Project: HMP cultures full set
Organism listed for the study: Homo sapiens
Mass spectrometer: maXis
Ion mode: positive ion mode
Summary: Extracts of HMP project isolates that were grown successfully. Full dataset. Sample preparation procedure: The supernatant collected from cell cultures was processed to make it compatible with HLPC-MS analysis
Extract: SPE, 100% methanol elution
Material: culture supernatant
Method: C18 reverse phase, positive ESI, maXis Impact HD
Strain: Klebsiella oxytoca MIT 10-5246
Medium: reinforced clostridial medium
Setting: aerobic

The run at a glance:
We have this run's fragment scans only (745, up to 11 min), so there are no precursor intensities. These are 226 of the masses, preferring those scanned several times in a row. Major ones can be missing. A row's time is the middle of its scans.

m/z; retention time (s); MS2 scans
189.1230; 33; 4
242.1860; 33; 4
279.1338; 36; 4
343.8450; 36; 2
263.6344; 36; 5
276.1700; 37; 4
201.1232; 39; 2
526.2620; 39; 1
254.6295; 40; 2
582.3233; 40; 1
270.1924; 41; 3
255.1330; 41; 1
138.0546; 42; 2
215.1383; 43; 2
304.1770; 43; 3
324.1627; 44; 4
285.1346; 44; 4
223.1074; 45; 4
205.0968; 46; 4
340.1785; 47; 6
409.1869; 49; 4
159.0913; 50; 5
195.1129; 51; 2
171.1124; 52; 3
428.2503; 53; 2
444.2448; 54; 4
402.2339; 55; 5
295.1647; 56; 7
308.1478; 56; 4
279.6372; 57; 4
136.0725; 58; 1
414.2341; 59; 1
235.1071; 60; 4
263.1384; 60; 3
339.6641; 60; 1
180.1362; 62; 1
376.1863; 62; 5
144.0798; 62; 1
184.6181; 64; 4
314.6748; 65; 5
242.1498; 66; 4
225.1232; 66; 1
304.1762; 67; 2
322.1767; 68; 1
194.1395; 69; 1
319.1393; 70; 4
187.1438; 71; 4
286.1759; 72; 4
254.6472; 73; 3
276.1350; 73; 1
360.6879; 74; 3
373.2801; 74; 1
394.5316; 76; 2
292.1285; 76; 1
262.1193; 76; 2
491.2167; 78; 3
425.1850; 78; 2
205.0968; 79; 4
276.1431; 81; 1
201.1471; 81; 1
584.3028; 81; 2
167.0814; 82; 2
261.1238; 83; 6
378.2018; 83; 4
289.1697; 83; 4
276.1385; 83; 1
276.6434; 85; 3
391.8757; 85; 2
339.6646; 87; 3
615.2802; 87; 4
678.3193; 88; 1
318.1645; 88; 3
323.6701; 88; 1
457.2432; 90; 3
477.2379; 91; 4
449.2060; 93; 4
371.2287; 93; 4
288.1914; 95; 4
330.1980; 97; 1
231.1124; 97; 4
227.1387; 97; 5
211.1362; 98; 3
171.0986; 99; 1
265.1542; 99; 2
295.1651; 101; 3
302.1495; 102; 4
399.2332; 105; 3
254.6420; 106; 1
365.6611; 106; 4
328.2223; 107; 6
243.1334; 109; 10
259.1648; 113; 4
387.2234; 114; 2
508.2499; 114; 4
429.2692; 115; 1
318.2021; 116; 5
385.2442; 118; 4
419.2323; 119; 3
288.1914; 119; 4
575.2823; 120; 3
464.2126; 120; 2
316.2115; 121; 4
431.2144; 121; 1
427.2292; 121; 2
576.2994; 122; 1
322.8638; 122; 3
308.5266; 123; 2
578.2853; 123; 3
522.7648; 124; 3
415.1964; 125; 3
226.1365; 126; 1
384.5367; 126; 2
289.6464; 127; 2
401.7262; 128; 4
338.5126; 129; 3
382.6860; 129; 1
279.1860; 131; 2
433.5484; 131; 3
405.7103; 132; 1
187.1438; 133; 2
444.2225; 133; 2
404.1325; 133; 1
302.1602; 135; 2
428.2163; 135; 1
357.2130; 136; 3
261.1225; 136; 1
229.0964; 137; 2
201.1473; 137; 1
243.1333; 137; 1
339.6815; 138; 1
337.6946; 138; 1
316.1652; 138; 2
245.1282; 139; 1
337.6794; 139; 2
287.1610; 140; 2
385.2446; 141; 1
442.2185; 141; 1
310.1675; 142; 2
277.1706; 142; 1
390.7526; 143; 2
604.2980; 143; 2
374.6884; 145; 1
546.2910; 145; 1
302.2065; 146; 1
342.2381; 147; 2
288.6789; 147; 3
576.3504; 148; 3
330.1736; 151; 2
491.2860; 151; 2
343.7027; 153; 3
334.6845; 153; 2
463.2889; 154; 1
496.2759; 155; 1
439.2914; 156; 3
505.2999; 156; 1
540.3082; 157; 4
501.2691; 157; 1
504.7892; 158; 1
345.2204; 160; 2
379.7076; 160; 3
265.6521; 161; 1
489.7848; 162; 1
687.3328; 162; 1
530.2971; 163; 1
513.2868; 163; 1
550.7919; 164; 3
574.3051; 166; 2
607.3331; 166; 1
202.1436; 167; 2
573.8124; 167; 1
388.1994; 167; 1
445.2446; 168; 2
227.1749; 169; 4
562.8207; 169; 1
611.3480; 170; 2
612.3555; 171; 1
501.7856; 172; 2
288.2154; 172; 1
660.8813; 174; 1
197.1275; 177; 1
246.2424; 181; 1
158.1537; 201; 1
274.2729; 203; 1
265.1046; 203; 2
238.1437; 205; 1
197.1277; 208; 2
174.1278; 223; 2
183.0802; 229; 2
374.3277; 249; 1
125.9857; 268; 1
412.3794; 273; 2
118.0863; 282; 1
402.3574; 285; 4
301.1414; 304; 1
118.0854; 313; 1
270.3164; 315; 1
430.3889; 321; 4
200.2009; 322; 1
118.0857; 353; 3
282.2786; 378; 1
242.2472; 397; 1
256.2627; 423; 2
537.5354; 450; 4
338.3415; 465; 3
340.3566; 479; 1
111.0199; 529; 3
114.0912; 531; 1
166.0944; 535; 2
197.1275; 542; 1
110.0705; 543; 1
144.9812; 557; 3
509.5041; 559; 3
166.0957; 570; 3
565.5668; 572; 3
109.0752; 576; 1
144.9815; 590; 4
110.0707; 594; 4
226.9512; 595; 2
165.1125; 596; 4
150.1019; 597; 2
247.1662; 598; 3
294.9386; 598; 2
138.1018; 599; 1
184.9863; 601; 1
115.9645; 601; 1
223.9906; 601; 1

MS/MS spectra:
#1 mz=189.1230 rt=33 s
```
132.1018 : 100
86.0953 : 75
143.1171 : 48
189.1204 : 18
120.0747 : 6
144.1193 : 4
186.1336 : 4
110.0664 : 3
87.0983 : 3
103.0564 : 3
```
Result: [M+H]+, C8H16N2O3, CC(C)CC(NC(=O)CN)C(=O)O, Gly-Leu [level 2] Regioisomers cannot be ruled out by MS2. (Organic acids and derivatives > Carboxylic acids and derivatives).
Annotated peaks: 86.0953 C5H12N+ (C3H5NO3 lost); 132.1018 C6H14NO2+ (C2H3NO lost); 143.1171 C7H15N2O+ (CH2O2 lost)

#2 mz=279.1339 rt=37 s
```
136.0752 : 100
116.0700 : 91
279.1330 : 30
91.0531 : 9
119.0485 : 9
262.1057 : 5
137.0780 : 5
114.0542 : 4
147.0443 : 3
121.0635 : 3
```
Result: Neutral formula C14H18N2O4 ([M+H]+); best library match tyrosyl-proline, SMILES NC(Cc1ccc(O)cc1)C(=O)N1CCCC1C(=O)O. Belongs to Carboxylic acids and derivatives.
Annotated peaks: 91.0531 C7H7+ benzyl/tropylium; 114.0542 C5H8NO2+ from *N1CCCC1C(=O)O; 116.0700 C5H10NO2+ from *N1CCCC1C(=O)O; 119.0485 C8H7O+ (C6H12N2O3 lost); 121.0635 C8H9O+ (C6H10N2O3 lost); 136.0752 C8H10NO+ tyrosine immonium; 147.0443 C9H7O2+ (C5H12N2O2 lost); 262.1057 C14H16NO4+ (NH3 lost); 279.1330 C14H19N2O4+ (precursor)

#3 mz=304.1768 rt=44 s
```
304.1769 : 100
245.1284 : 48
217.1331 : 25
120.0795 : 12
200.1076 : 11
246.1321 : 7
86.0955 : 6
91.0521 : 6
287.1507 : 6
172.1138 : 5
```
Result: [M+H]+ of C15H21N5O2; probably N=C(N)NCCCC1NC(=O)C(Cc2ccccc2)NC1=O or a near isomer. Class: Carboxylic acids and derivatives.
Annotated peaks: 86.0955 C5H12N+; 200.1076 C13H14NO+ (C2H8N4O lost); 217.1331 C13H17N2O+ (C2H5N3O lost); 245.1284 C14H17N2O2+ (CH5N3 lost); 287.1507 C15H19N4O2+ (NH3 lost); 304.1769 C15H22N5O2+ (precursor)

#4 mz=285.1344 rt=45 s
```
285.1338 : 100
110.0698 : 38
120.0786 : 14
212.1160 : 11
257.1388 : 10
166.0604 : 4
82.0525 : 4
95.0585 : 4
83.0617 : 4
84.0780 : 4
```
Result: [M+H]+ of C15H16N4O2; a weak lead is CYCLO(-HIS-PHE), O=C1NC(Cc2cnc[nH]2)C(=O)NC1Cc1ccccc1 or something close to it. Class: Carboxylic acids and derivatives.
Annotated peaks: 110.0698 C5H8N3+ (C10H9NO2 lost); 166.0604 C7H8N3O2+ (C8H9N lost); 212.1160 C13H14N3+ (C2H3NO2 lost); 257.1388 C14H17N4O+ (CO lost); 285.1338 C15H17N4O2+ (precursor)

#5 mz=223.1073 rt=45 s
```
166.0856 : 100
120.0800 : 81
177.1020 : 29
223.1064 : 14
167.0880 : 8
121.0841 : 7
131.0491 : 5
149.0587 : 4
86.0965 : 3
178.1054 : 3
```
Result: Level 2: Glycyl-L-phenylalanine | C11H14N2O3 | [M+H]+ | NCC(=O)NC(Cc1ccccc1)C(=O)O. Belongs to Organic acids and derivatives > Carboxylic acids and derivatives.
Annotated peaks: 131.0491 C9H7O+ (C2H8N2O2 lost); 149.0587 C9H9O2+ from *C(Cc1ccccc1)C(=O)O; 166.0856 C9H12NO2+ from *NC(Cc1ccccc1)C(=O)O; 177.1020 C10H13N2O+ (CH2O2 lost); 223.1064 C11H15N2O3+ (precursor)

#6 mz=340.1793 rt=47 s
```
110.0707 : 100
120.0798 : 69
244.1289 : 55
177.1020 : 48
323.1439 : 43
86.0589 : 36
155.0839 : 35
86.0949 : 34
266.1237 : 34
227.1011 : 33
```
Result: [M+H]+ of C18H21N5O2; a weak lead is Alogliptin, Cn1c(=O)cc(N2CCCC(N)C2)n(Cc2ccccc2C#N)c1=O or something close to it. A better scan would help confirm this.
Annotated peaks: 86.0589 C4H8NO+; 110.0707 C5H8N3+; 155.0839 C12H11+ (C6H11N5O2 lost); 177.1020 C10H13N2O+ (C8H9N3O lost)
Ranked candidates for C18H21N5O2 [M+H]+: Alogliptin, Cn1c(=O)cc(N2CCCC(N)C2)n(Cc2ccccc2C#N)c1=O: 0.38; something else: 0.62

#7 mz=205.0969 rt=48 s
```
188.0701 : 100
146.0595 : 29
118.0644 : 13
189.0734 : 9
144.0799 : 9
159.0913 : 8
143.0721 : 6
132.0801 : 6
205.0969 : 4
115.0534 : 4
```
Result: [M+H]+ of Tryptophan (C11H12N2O2); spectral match. NC(Cc1c[nH]c2ccccc12)C(=O)O Alternative with the same formula: O=C(O)CNCc1c[nH]c2ccccc12. Compound class: Organoheterocyclic compounds > Indoles and derivatives.
Annotated peaks: 115.0534 C9H7+ (C2H6N2O2 lost); 118.0644 C8H8N+ (C3H5NO2 lost); 132.0801 C9H10N+ (C2H3NO2 lost); 144.0799 C10H10N+ (CH3NO2 lost); 146.0595 C9H8NO+ (C2H5NO lost); 159.0913 C10H11N2+ (CH2O2 lost); 188.0701 C11H10NO2+ (NH3 lost); 205.0969 C11H13N2O2+ (precursor)

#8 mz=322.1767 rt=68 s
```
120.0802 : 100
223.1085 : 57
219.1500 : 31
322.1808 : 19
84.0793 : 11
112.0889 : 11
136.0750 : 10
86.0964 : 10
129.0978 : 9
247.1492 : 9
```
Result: [M+H]+ of C16H23N3O4; probably Val-Phe-Gly, CC(C)C(N)C(=O)NC(Cc1ccccc1)C(=O)NCC(=O)O or a near isomer. Class: Polypeptides.
Annotated peaks: 84.0793 C5H10N+; 86.0964 C5H12N+; 136.0750 C8H10NO+ (C8H14N2O3 lost); 219.1500 C13H19N2O+ (C3H5NO3 lost); 223.1085 C11H15N2O3+ (C5H9NO lost)

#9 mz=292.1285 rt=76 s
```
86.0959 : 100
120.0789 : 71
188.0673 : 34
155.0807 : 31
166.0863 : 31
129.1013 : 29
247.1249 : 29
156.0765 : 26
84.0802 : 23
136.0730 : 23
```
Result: [M+H]+ of C14H17N3O4; a weak lead is NC(CO)C(=O)NC(Cc1c[nH]c2ccccc12)C(=O)O or something close to it. Class: Carboxylic acids and derivatives. A better scan would help confirm this.
Annotated peaks: 84.0802 C5H10N+; 86.0959 C5H12N+; 155.0807 C7H11N2O2+ (C7H7NO2 lost); 156.0765 C6H10N3O2+ (C8H8O2 lost); 166.0863 C9H12NO2+ (C5H6N2O2 lost); 188.0673 C6H10N3O4+ (C8H8 lost)

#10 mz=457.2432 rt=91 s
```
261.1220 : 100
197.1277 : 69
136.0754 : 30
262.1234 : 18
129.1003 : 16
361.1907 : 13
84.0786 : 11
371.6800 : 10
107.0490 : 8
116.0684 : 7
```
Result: [M+H]+ of C24H32N4O5; a weak lead is Mabetailiamide, CC(C)C1NC(=O)C2CCCN2C(=O)C(Cc2ccc(O)cc2)NC(=O)C2CCCN2C1=O or something close to it. Class: Carboxylic acids and derivatives.
Annotated peaks: 107.0490 C7H7O+; 136.0754 C8H10NO+; 197.1277 C10H17N2O2+; 261.1220 C14H17N2O3+ (C10H16N2O2 lost); 361.1907 C23H25N2O2+

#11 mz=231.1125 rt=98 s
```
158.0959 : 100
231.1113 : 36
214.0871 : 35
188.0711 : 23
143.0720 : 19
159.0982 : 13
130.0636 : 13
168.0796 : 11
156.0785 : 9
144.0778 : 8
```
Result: Formula C13H14N2O2, ion [M+H]+. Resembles Tetrahydroharman-3-carboxylic acid (c12c([nH]c3ccccc13)C(C)NC(C(=O)O)C2) but not peak for peak; possibly an isomer. (Harmala alkaloids).
Annotated peaks: 130.0636 C9H8N+ (C4H7NO2 lost); 143.0720 C10H9N+•; 158.0959 C11H12N+ (C2H3NO2 lost); 168.0796 C12H10N+ (CH5NO2 lost); 188.0711 C11H10NO2+ (C2H5N lost); 214.0871 C13H12NO2+ (NH3 lost); 231.1113 C13H15N2O2+ (precursor)

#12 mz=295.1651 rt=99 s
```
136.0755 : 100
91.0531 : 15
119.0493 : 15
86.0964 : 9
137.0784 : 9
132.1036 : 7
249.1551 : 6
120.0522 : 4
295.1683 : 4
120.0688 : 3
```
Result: H-Tyr-Leu-OH, CC(C)CC(NC(=O)C(N)Cc1ccc(O)cc1)C(=O)O or a close isomer (C15H22N2O4, [M+H]+). Class: Carboxylic acids and derivatives.
Annotated peaks: 86.0964 C5H12N+; 91.0531 C7H7+; 119.0493 C8H7O+ (C7H16N2O3 lost); 136.0755 C8H10NO+ (C7H13NO3 lost)
Ranked candidates for C15H22N2O4 [M+H]+: H-Tyr-Leu-OH, CC(C)CC(NC(=O)C(N)Cc1ccc(O)cc1)C(=O)O: 0.38; H-Tyr-Ile-OH, CCC(C)C(NC(=O)C(N)Cc1ccc(O)cc1)C(=O)O: 0.09; something else: 0.53

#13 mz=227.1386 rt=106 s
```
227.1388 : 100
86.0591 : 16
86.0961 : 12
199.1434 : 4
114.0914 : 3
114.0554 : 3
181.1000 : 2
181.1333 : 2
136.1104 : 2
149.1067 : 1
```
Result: Neutral formula C11H18N2O3 ([M+H]+); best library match cyclo(L-Leu-L-4-Hyp), SMILES CC(C)CC1NC(=O)C2CC(O)CN2C1=O. A positional isomer or stereoisomer could give the same spectrum. Compound class: Organic acids and derivatives / Carboxylic acids and derivatives.
Annotated peaks: 86.0591 C4H8NO+ (C7H11NO2 lost); 86.0961 C5H12N+ (C6H7NO3 lost); 114.0554 C5H8NO2+ (C6H11NO lost); 114.0914 C6H12NO+ (C5H7NO2 lost); 181.1333 C10H17N2O+ (CH2O2 lost); 199.1434 C10H19N2O2+ (CO lost); 227.1388 C11H19N2O3+ (precursor)

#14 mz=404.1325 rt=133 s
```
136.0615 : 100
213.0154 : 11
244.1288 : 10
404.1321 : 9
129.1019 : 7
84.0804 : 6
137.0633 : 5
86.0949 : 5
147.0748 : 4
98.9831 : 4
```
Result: [M+H]+ of C14H22N5O7P; a weak lead is B-Factor, CCCCOP(=O)(O)OC1C(CO)OC(n2cnc3c(N)ncnc32)C1O or something close to it. Class: Purine nucleotides.
Annotated peaks: 84.0804 C5H10N+; 136.0615 C5H6N5+; 404.1321 C14H23N5O7P+ (precursor)
Ranked candidates for C14H22N5O7P [M+H]+: B-Factor, CCCCOP(=O)(O)OC1C(CO)OC(n2cnc3c(N)ncnc32)C1O: 0.22; CCCCOC1C(OP(=O)(O)O)C(CO)OC1n1cnc2c(N)ncnc21 (in silico): 0.08; something else: 0.70

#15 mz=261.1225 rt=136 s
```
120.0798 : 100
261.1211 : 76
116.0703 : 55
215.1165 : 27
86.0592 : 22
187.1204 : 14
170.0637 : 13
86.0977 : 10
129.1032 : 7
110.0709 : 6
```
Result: [M+H]+ of C14H16N2O3; best candidate, uncertain: cyclo(Phe-4-Hyp), O=C1C(Cc2ccccc2)N=C(O)C2CC(O)CN12. Class: Carboxylic acids and derivatives.
Annotated peaks: 86.0592 C4H8NO+ (C10H9NO2 lost); 116.0703 C5H10NO2+ (C9H7NO lost); 215.1165 C13H15N2O+ (CH2O2 lost); 261.1211 C14H17N2O3+ (precursor)
Ranked candidates for C14H16N2O3 [M+H]+: cyclo(Phe-4-Hyp), O=C1C(Cc2ccccc2)N=C(O)C2CC(O)CN12: 0.54; cyclo(-L-Phe-D-6-Hyp), O=C1C(Cc2ccccc2)N=C(O)C2(O)CCCN12: 0.10; O=C1NC(Cc2ccccc2)C(=O)N2CCC(O)C12: 0.06; 3S-hydroxylcyclo(S-Pro-S-Phe), O=C1NC(Cc2ccccc2)C(=O)N2C(O)CCC12: 0.04; something else: 0.26

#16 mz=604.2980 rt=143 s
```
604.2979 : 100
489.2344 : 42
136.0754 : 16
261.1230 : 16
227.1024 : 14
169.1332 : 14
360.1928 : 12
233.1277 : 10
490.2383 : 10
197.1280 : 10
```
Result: [M+H]+ of C29H41N5O9; probably beta-casochemotide-1, CC(C)C(NC(=O)C1CCCN1C(=O)C(N)Cc1ccc(O)cc1)C(=O)NC(CCC(=O)O)C(=O)N1CCCC1C(=O)O or a near isomer. Class: Polypeptides.
Annotated peaks: 136.0754 C8H10NO+; 169.1332 C9H17N2O+; 197.1280 C10H17N2O2+; 227.1024 C10H15N2O4+; 233.1277 C13H17N2O2+; 261.1230 C14H17N2O3+; 489.2344 C24H33N4O7+ (C5H9NO2 lost); 604.2979 C29H42N5O9+ (precursor)

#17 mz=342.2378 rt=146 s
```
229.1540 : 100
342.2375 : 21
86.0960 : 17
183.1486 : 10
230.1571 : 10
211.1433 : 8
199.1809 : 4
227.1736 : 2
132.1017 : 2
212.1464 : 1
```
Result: C17H31N3O4, seen as [M+H]+. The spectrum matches diprotin A, CCC(C)C(N)C(=O)N1CCCC1C(=O)NC(C(=O)O)C(C)CC (MSI level 2). No standard was run, so an isomer is possible. Compound class: Organic acids and derivatives / Carboxylic acids and derivatives.
Annotated peaks: 86.0960 C5H12N+; 132.1017 C6H14NO2+; 183.1486 C10H19N2O+ (C7H13NO3 lost); 211.1433 C11H19N2O2+ (C6H13NO2 lost); 229.1540 C11H21N2O3+ (C6H11NO lost); 342.2375 C17H32N3O4+ (precursor)

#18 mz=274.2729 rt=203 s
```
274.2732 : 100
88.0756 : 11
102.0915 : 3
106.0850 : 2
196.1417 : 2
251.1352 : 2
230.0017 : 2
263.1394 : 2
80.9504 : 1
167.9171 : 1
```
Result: [M+H]+ of C16H35NO2; a weak lead is Lauryldiethanolamine, CCCCCCCCCCCCN(CCO)CCO or something close to it.
Annotated peaks: 88.0756 C4H10NO+ (C12H26O lost); 102.0915 C5H12NO+ (C11H24O lost); 106.0850 C4H12NO2+ (C12H24 lost); 274.2732 C16H36NO2+ (precursor)
Ranked candidates: Lauryldiethanolamine, CCCCCCCCCCCCN(CCO)CCO as [M+H]+: 0.43; Palmitic acid, CCCCCCCCCCCCCCCC(=O)O as [M+NH4]+: 0.42; something else: 0.15

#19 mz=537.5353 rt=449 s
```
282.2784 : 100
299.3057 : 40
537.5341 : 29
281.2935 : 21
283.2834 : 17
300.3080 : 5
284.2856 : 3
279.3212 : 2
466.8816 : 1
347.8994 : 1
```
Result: [M+H]+ of C34H68N2O2; a weak lead is N-[2-(hexadecanoylamino)ethyl]hexadecanamide, CCCCCCCCCCCCCCCC(=O)NCCNC(=O)CCCCCCCCCCCCCCC or something close to it. Class: Fatty Acyls.
Annotated peaks: 281.2935 C18H37N2+; 282.2784 C18H36NO+; 299.3057 C18H39N2O+; 537.5341 C34H69N2O2+ (precursor)

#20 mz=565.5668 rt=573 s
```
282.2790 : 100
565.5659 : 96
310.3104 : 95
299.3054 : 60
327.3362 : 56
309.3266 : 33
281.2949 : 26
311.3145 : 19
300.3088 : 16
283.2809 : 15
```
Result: [M+H]+ of C36H72N2O2; probably N-[2-(hexadecanoylamino)ethyl]octadecanamide, CCCCCCCCCCCCCCCCCC(=O)NCCNC(=O)CCCCCCCCCCCCCCC or a near isomer. Class: Fatty Acyls.
Annotated peaks: 281.2949 C18H37N2+; 282.2790 C18H36NO+; 299.3054 C18H39N2O+; 309.3266 C20H41N2+; 310.3104 C20H40NO+; 327.3362 C20H43N2O+; 565.5659 C36H73N2O2+ (precursor)

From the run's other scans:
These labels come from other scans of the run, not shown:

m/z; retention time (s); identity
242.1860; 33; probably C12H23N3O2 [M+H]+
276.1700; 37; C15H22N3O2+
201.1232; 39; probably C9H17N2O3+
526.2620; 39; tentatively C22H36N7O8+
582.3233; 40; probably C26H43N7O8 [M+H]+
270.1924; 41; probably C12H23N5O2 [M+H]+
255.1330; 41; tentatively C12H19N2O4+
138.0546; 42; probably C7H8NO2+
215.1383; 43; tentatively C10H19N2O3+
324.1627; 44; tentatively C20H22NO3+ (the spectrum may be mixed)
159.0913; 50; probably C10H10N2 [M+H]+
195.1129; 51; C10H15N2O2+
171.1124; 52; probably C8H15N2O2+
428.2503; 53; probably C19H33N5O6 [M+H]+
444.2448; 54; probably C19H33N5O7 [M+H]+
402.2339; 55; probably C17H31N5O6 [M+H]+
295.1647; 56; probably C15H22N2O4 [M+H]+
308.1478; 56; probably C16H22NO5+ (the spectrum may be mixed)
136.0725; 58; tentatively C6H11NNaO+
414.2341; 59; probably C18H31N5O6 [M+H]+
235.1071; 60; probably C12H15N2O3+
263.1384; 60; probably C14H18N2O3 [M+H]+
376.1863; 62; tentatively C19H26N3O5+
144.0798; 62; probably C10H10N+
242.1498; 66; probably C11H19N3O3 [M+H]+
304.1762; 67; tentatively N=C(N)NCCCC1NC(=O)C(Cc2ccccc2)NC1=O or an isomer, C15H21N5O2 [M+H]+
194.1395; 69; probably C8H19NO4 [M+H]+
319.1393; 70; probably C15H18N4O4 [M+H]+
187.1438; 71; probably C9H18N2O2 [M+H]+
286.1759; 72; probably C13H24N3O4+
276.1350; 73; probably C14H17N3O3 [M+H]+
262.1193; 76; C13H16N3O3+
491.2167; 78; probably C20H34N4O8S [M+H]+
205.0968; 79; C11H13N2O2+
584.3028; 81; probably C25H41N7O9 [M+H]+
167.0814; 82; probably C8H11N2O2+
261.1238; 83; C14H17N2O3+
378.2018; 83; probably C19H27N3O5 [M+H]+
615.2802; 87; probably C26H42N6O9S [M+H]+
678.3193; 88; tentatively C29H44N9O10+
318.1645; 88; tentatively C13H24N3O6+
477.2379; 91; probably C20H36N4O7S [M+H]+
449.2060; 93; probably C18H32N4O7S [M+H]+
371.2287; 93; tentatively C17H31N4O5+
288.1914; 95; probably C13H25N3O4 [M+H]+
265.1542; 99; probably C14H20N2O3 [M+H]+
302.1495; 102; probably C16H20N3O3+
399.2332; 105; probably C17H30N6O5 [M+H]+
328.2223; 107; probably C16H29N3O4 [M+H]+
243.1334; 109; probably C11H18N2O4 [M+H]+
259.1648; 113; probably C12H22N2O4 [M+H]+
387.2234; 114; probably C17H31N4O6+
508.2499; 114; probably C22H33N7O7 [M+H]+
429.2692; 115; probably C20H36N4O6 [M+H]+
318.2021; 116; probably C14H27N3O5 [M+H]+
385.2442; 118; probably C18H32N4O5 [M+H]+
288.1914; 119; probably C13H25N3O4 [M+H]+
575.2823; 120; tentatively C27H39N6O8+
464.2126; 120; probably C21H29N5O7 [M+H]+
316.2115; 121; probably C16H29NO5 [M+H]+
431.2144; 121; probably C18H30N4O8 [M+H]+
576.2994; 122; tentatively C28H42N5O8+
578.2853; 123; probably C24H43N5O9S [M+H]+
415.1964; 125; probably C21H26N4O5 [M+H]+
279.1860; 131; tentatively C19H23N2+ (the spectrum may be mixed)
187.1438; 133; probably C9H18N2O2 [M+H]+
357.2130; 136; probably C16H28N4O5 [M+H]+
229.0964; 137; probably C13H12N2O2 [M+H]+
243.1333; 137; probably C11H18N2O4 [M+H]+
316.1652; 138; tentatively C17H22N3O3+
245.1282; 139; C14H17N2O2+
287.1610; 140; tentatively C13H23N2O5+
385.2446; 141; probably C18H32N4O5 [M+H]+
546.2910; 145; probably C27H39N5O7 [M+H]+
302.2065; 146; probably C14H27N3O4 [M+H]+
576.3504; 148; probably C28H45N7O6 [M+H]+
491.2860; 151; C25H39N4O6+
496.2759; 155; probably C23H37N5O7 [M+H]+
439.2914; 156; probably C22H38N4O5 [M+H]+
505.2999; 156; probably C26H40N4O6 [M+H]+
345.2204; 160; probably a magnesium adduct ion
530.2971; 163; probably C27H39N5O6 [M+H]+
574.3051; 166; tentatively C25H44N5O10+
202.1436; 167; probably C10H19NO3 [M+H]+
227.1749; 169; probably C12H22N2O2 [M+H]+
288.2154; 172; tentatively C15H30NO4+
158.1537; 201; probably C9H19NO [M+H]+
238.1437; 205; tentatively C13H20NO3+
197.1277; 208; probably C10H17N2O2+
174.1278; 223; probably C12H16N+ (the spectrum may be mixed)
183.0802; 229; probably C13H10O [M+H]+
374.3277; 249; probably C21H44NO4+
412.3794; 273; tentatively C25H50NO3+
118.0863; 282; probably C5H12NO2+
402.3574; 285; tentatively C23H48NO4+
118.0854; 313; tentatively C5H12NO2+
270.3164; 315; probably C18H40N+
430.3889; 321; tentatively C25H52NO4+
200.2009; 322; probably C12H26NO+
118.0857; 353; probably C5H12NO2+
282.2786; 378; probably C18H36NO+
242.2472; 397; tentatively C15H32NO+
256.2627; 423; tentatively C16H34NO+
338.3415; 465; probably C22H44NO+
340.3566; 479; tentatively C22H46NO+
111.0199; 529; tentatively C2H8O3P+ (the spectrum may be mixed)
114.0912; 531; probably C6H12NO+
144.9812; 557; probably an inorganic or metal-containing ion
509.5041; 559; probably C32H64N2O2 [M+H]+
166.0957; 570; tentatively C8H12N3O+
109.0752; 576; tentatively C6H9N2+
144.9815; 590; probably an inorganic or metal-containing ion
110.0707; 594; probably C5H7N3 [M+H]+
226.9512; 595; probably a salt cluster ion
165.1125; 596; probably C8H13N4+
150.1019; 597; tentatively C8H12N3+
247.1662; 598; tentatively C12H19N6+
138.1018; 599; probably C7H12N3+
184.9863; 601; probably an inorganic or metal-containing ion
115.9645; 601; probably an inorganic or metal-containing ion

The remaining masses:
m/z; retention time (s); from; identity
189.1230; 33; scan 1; putatively Gly-Leu or an isomer, C8H16N2O3 [M+H]+
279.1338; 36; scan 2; putatively tyrosyl-proline, C14H18N2O4 [M+H]+
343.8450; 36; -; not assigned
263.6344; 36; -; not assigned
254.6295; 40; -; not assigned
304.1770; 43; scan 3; likely N=C(N)NCCCC1NC(=O)C(Cc2ccccc2)NC1=O or an isomer, C15H21N5O2 [M+H]+
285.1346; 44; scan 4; tentatively CYCLO(-HIS-PHE) or an isomer, C15H16N4O2 [M+H]+
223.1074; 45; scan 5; putatively Glycyl-L-phenylalanine, C11H14N2O3 [M+H]+
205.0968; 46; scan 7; putatively Tryptophan or an isomer, C11H12N2O2 [M+H]+
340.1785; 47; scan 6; tentatively Alogliptin or an isomer, C18H21N5O2 [M+H]+
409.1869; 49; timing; probably [2M+H]+ of the molecule that gives 205.0968 (putatively Tryptophan or an isomer)
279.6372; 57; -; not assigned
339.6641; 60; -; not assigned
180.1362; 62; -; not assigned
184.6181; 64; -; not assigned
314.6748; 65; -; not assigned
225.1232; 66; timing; probably [M+H-NH3]+ of the molecule that gives 242.1498 (C11H19N3O3)
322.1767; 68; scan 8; likely Val-Phe-Gly or an isomer, C16H23N3O4 [M+H]+
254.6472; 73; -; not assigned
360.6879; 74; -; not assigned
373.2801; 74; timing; probably [2M+H]+ of the molecule that gives 187.1438 (C9H18N2O2)
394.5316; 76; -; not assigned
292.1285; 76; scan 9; tentatively NC(CO)C(=O)NC(Cc1c[nH]c2ccccc12)C(=O)O or an isomer, C14H17N3O4 [M+H]+
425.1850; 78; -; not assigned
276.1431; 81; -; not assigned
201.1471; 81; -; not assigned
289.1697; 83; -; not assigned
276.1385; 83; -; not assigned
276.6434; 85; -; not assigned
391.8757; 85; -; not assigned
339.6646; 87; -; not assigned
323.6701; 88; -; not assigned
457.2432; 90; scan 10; tentatively Mabetailiamide or an isomer, C24H32N4O5 [M+H]+
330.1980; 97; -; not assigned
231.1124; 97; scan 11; tentatively Tetrahydroharman-3-carboxylic acid or an isomer, C13H14N2O2 [M+H]+
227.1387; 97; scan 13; putatively cyclo(L-Leu-L-4-Hyp) or an isomer, C11H18N2O3 [M+H]+
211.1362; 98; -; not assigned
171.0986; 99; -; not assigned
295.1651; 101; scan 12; H-Tyr-Leu-OH or an isomer, C15H22N2O4 [M+H]+
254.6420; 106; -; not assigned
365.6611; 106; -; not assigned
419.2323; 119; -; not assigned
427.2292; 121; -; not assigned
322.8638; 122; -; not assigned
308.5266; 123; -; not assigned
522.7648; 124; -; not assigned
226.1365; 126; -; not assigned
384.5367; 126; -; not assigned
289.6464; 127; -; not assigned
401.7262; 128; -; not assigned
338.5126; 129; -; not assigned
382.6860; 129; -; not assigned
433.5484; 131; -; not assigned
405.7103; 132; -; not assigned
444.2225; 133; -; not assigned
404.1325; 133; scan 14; tentatively B-Factor or an isomer, C14H22N5O7P [M+H]+
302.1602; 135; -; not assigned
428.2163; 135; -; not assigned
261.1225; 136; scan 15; tentatively cyclo(Phe-4-Hyp), C14H16N2O3 [M+H]+
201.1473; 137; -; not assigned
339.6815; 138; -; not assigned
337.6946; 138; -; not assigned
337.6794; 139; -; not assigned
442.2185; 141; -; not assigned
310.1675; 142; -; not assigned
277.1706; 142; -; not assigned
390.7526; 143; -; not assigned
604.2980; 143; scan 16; likely beta-casochemotide-1 or an isomer, C29H41N5O9 [M+H]+
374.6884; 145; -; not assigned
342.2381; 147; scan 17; putatively diprotin A or an isomer, C17H31N3O4 [M+H]+
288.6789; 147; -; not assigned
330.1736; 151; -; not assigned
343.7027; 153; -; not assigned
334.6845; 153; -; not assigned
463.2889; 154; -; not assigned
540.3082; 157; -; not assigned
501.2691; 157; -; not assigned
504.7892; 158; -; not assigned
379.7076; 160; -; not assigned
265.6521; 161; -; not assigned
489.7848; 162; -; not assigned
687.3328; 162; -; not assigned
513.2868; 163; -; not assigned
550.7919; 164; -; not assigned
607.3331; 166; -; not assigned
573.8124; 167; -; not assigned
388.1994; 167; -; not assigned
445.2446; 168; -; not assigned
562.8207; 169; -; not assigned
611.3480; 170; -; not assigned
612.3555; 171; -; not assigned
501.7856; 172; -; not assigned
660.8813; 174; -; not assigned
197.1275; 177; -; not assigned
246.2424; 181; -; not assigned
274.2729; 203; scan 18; tentatively Lauryldiethanolamine or an isomer, C16H35NO2 [M+H]+, usually a lab contaminant
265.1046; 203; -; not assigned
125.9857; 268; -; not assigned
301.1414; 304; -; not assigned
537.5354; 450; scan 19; tentatively N-[2-(hexadecanoylamino)ethyl]hexadecanamide or an isomer, C34H68N2O2 [M+H]+, usually a lab contaminant
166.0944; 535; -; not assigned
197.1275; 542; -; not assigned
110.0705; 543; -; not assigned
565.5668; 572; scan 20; likely N-[2-(hexadecanoylamino)ethyl]octadecanamide or an isomer, C36H72N2O2 [M+H]+, usually a lab contaminant
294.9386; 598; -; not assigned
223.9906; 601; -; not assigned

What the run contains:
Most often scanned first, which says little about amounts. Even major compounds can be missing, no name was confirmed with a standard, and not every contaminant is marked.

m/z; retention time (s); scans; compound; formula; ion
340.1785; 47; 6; tentatively Alogliptin or an isomer; C18H21N5O2; [M+H]+
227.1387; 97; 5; putatively cyclo(L-Leu-L-4-Hyp) or an isomer; C11H18N2O3; [M+H]+
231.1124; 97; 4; tentatively Tetrahydroharman-3-carboxylic acid or an isomer; C13H14N2O2; [M+H]+
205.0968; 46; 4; putatively Tryptophan or an isomer; C11H12N2O2; [M+H]+
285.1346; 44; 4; tentatively CYCLO(-HIS-PHE) or an isomer; C15H16N4O2; [M+H]+
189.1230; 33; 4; putatively Gly-Leu or an isomer; C8H16N2O3; [M+H]+
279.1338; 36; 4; putatively tyrosyl-proline; C14H18N2O4; [M+H]+
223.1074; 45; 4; putatively Glycyl-L-phenylalanine; C11H14N2O3; [M+H]+
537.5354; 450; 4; tentatively N-[2-(hexadecanoylamino)ethyl]hexadecanamide or an isomer, usually a lab contaminant; C34H68N2O2; [M+H]+
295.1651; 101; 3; H-Tyr-Leu-OH or an isomer; C15H22N2O4; [M+H]+
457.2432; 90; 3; tentatively Mabetailiamide or an isomer; C24H32N4O5; [M+H]+
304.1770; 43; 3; likely N=C(N)NCCCC1NC(=O)C(Cc2ccccc2)NC1=O or an isomer; C15H21N5O2; [M+H]+
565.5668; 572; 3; likely N-[2-(hexadecanoylamino)ethyl]octadecanamide or an isomer, usually a lab contaminant; C36H72N2O2; [M+H]+
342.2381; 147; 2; putatively diprotin A or an isomer; C17H31N3O4; [M+H]+
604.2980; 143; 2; likely beta-casochemotide-1 or an isomer; C29H41N5O9; [M+H]+
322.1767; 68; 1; likely Val-Phe-Gly or an isomer; C16H23N3O4; [M+H]+
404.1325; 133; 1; tentatively B-Factor or an isomer; C14H22N5O7P; [M+H]+
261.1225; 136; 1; tentatively cyclo(Phe-4-Hyp); C14H16N2O3; [M+H]+
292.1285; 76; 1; tentatively NC(CO)C(=O)NC(Cc1c[nH]c2ccccc12)C(=O)O or an isomer; C14H17N3O4; [M+H]+
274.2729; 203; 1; tentatively Lauryldiethanolamine or an isomer, usually a lab contaminant; C16H35NO2; [M+H]+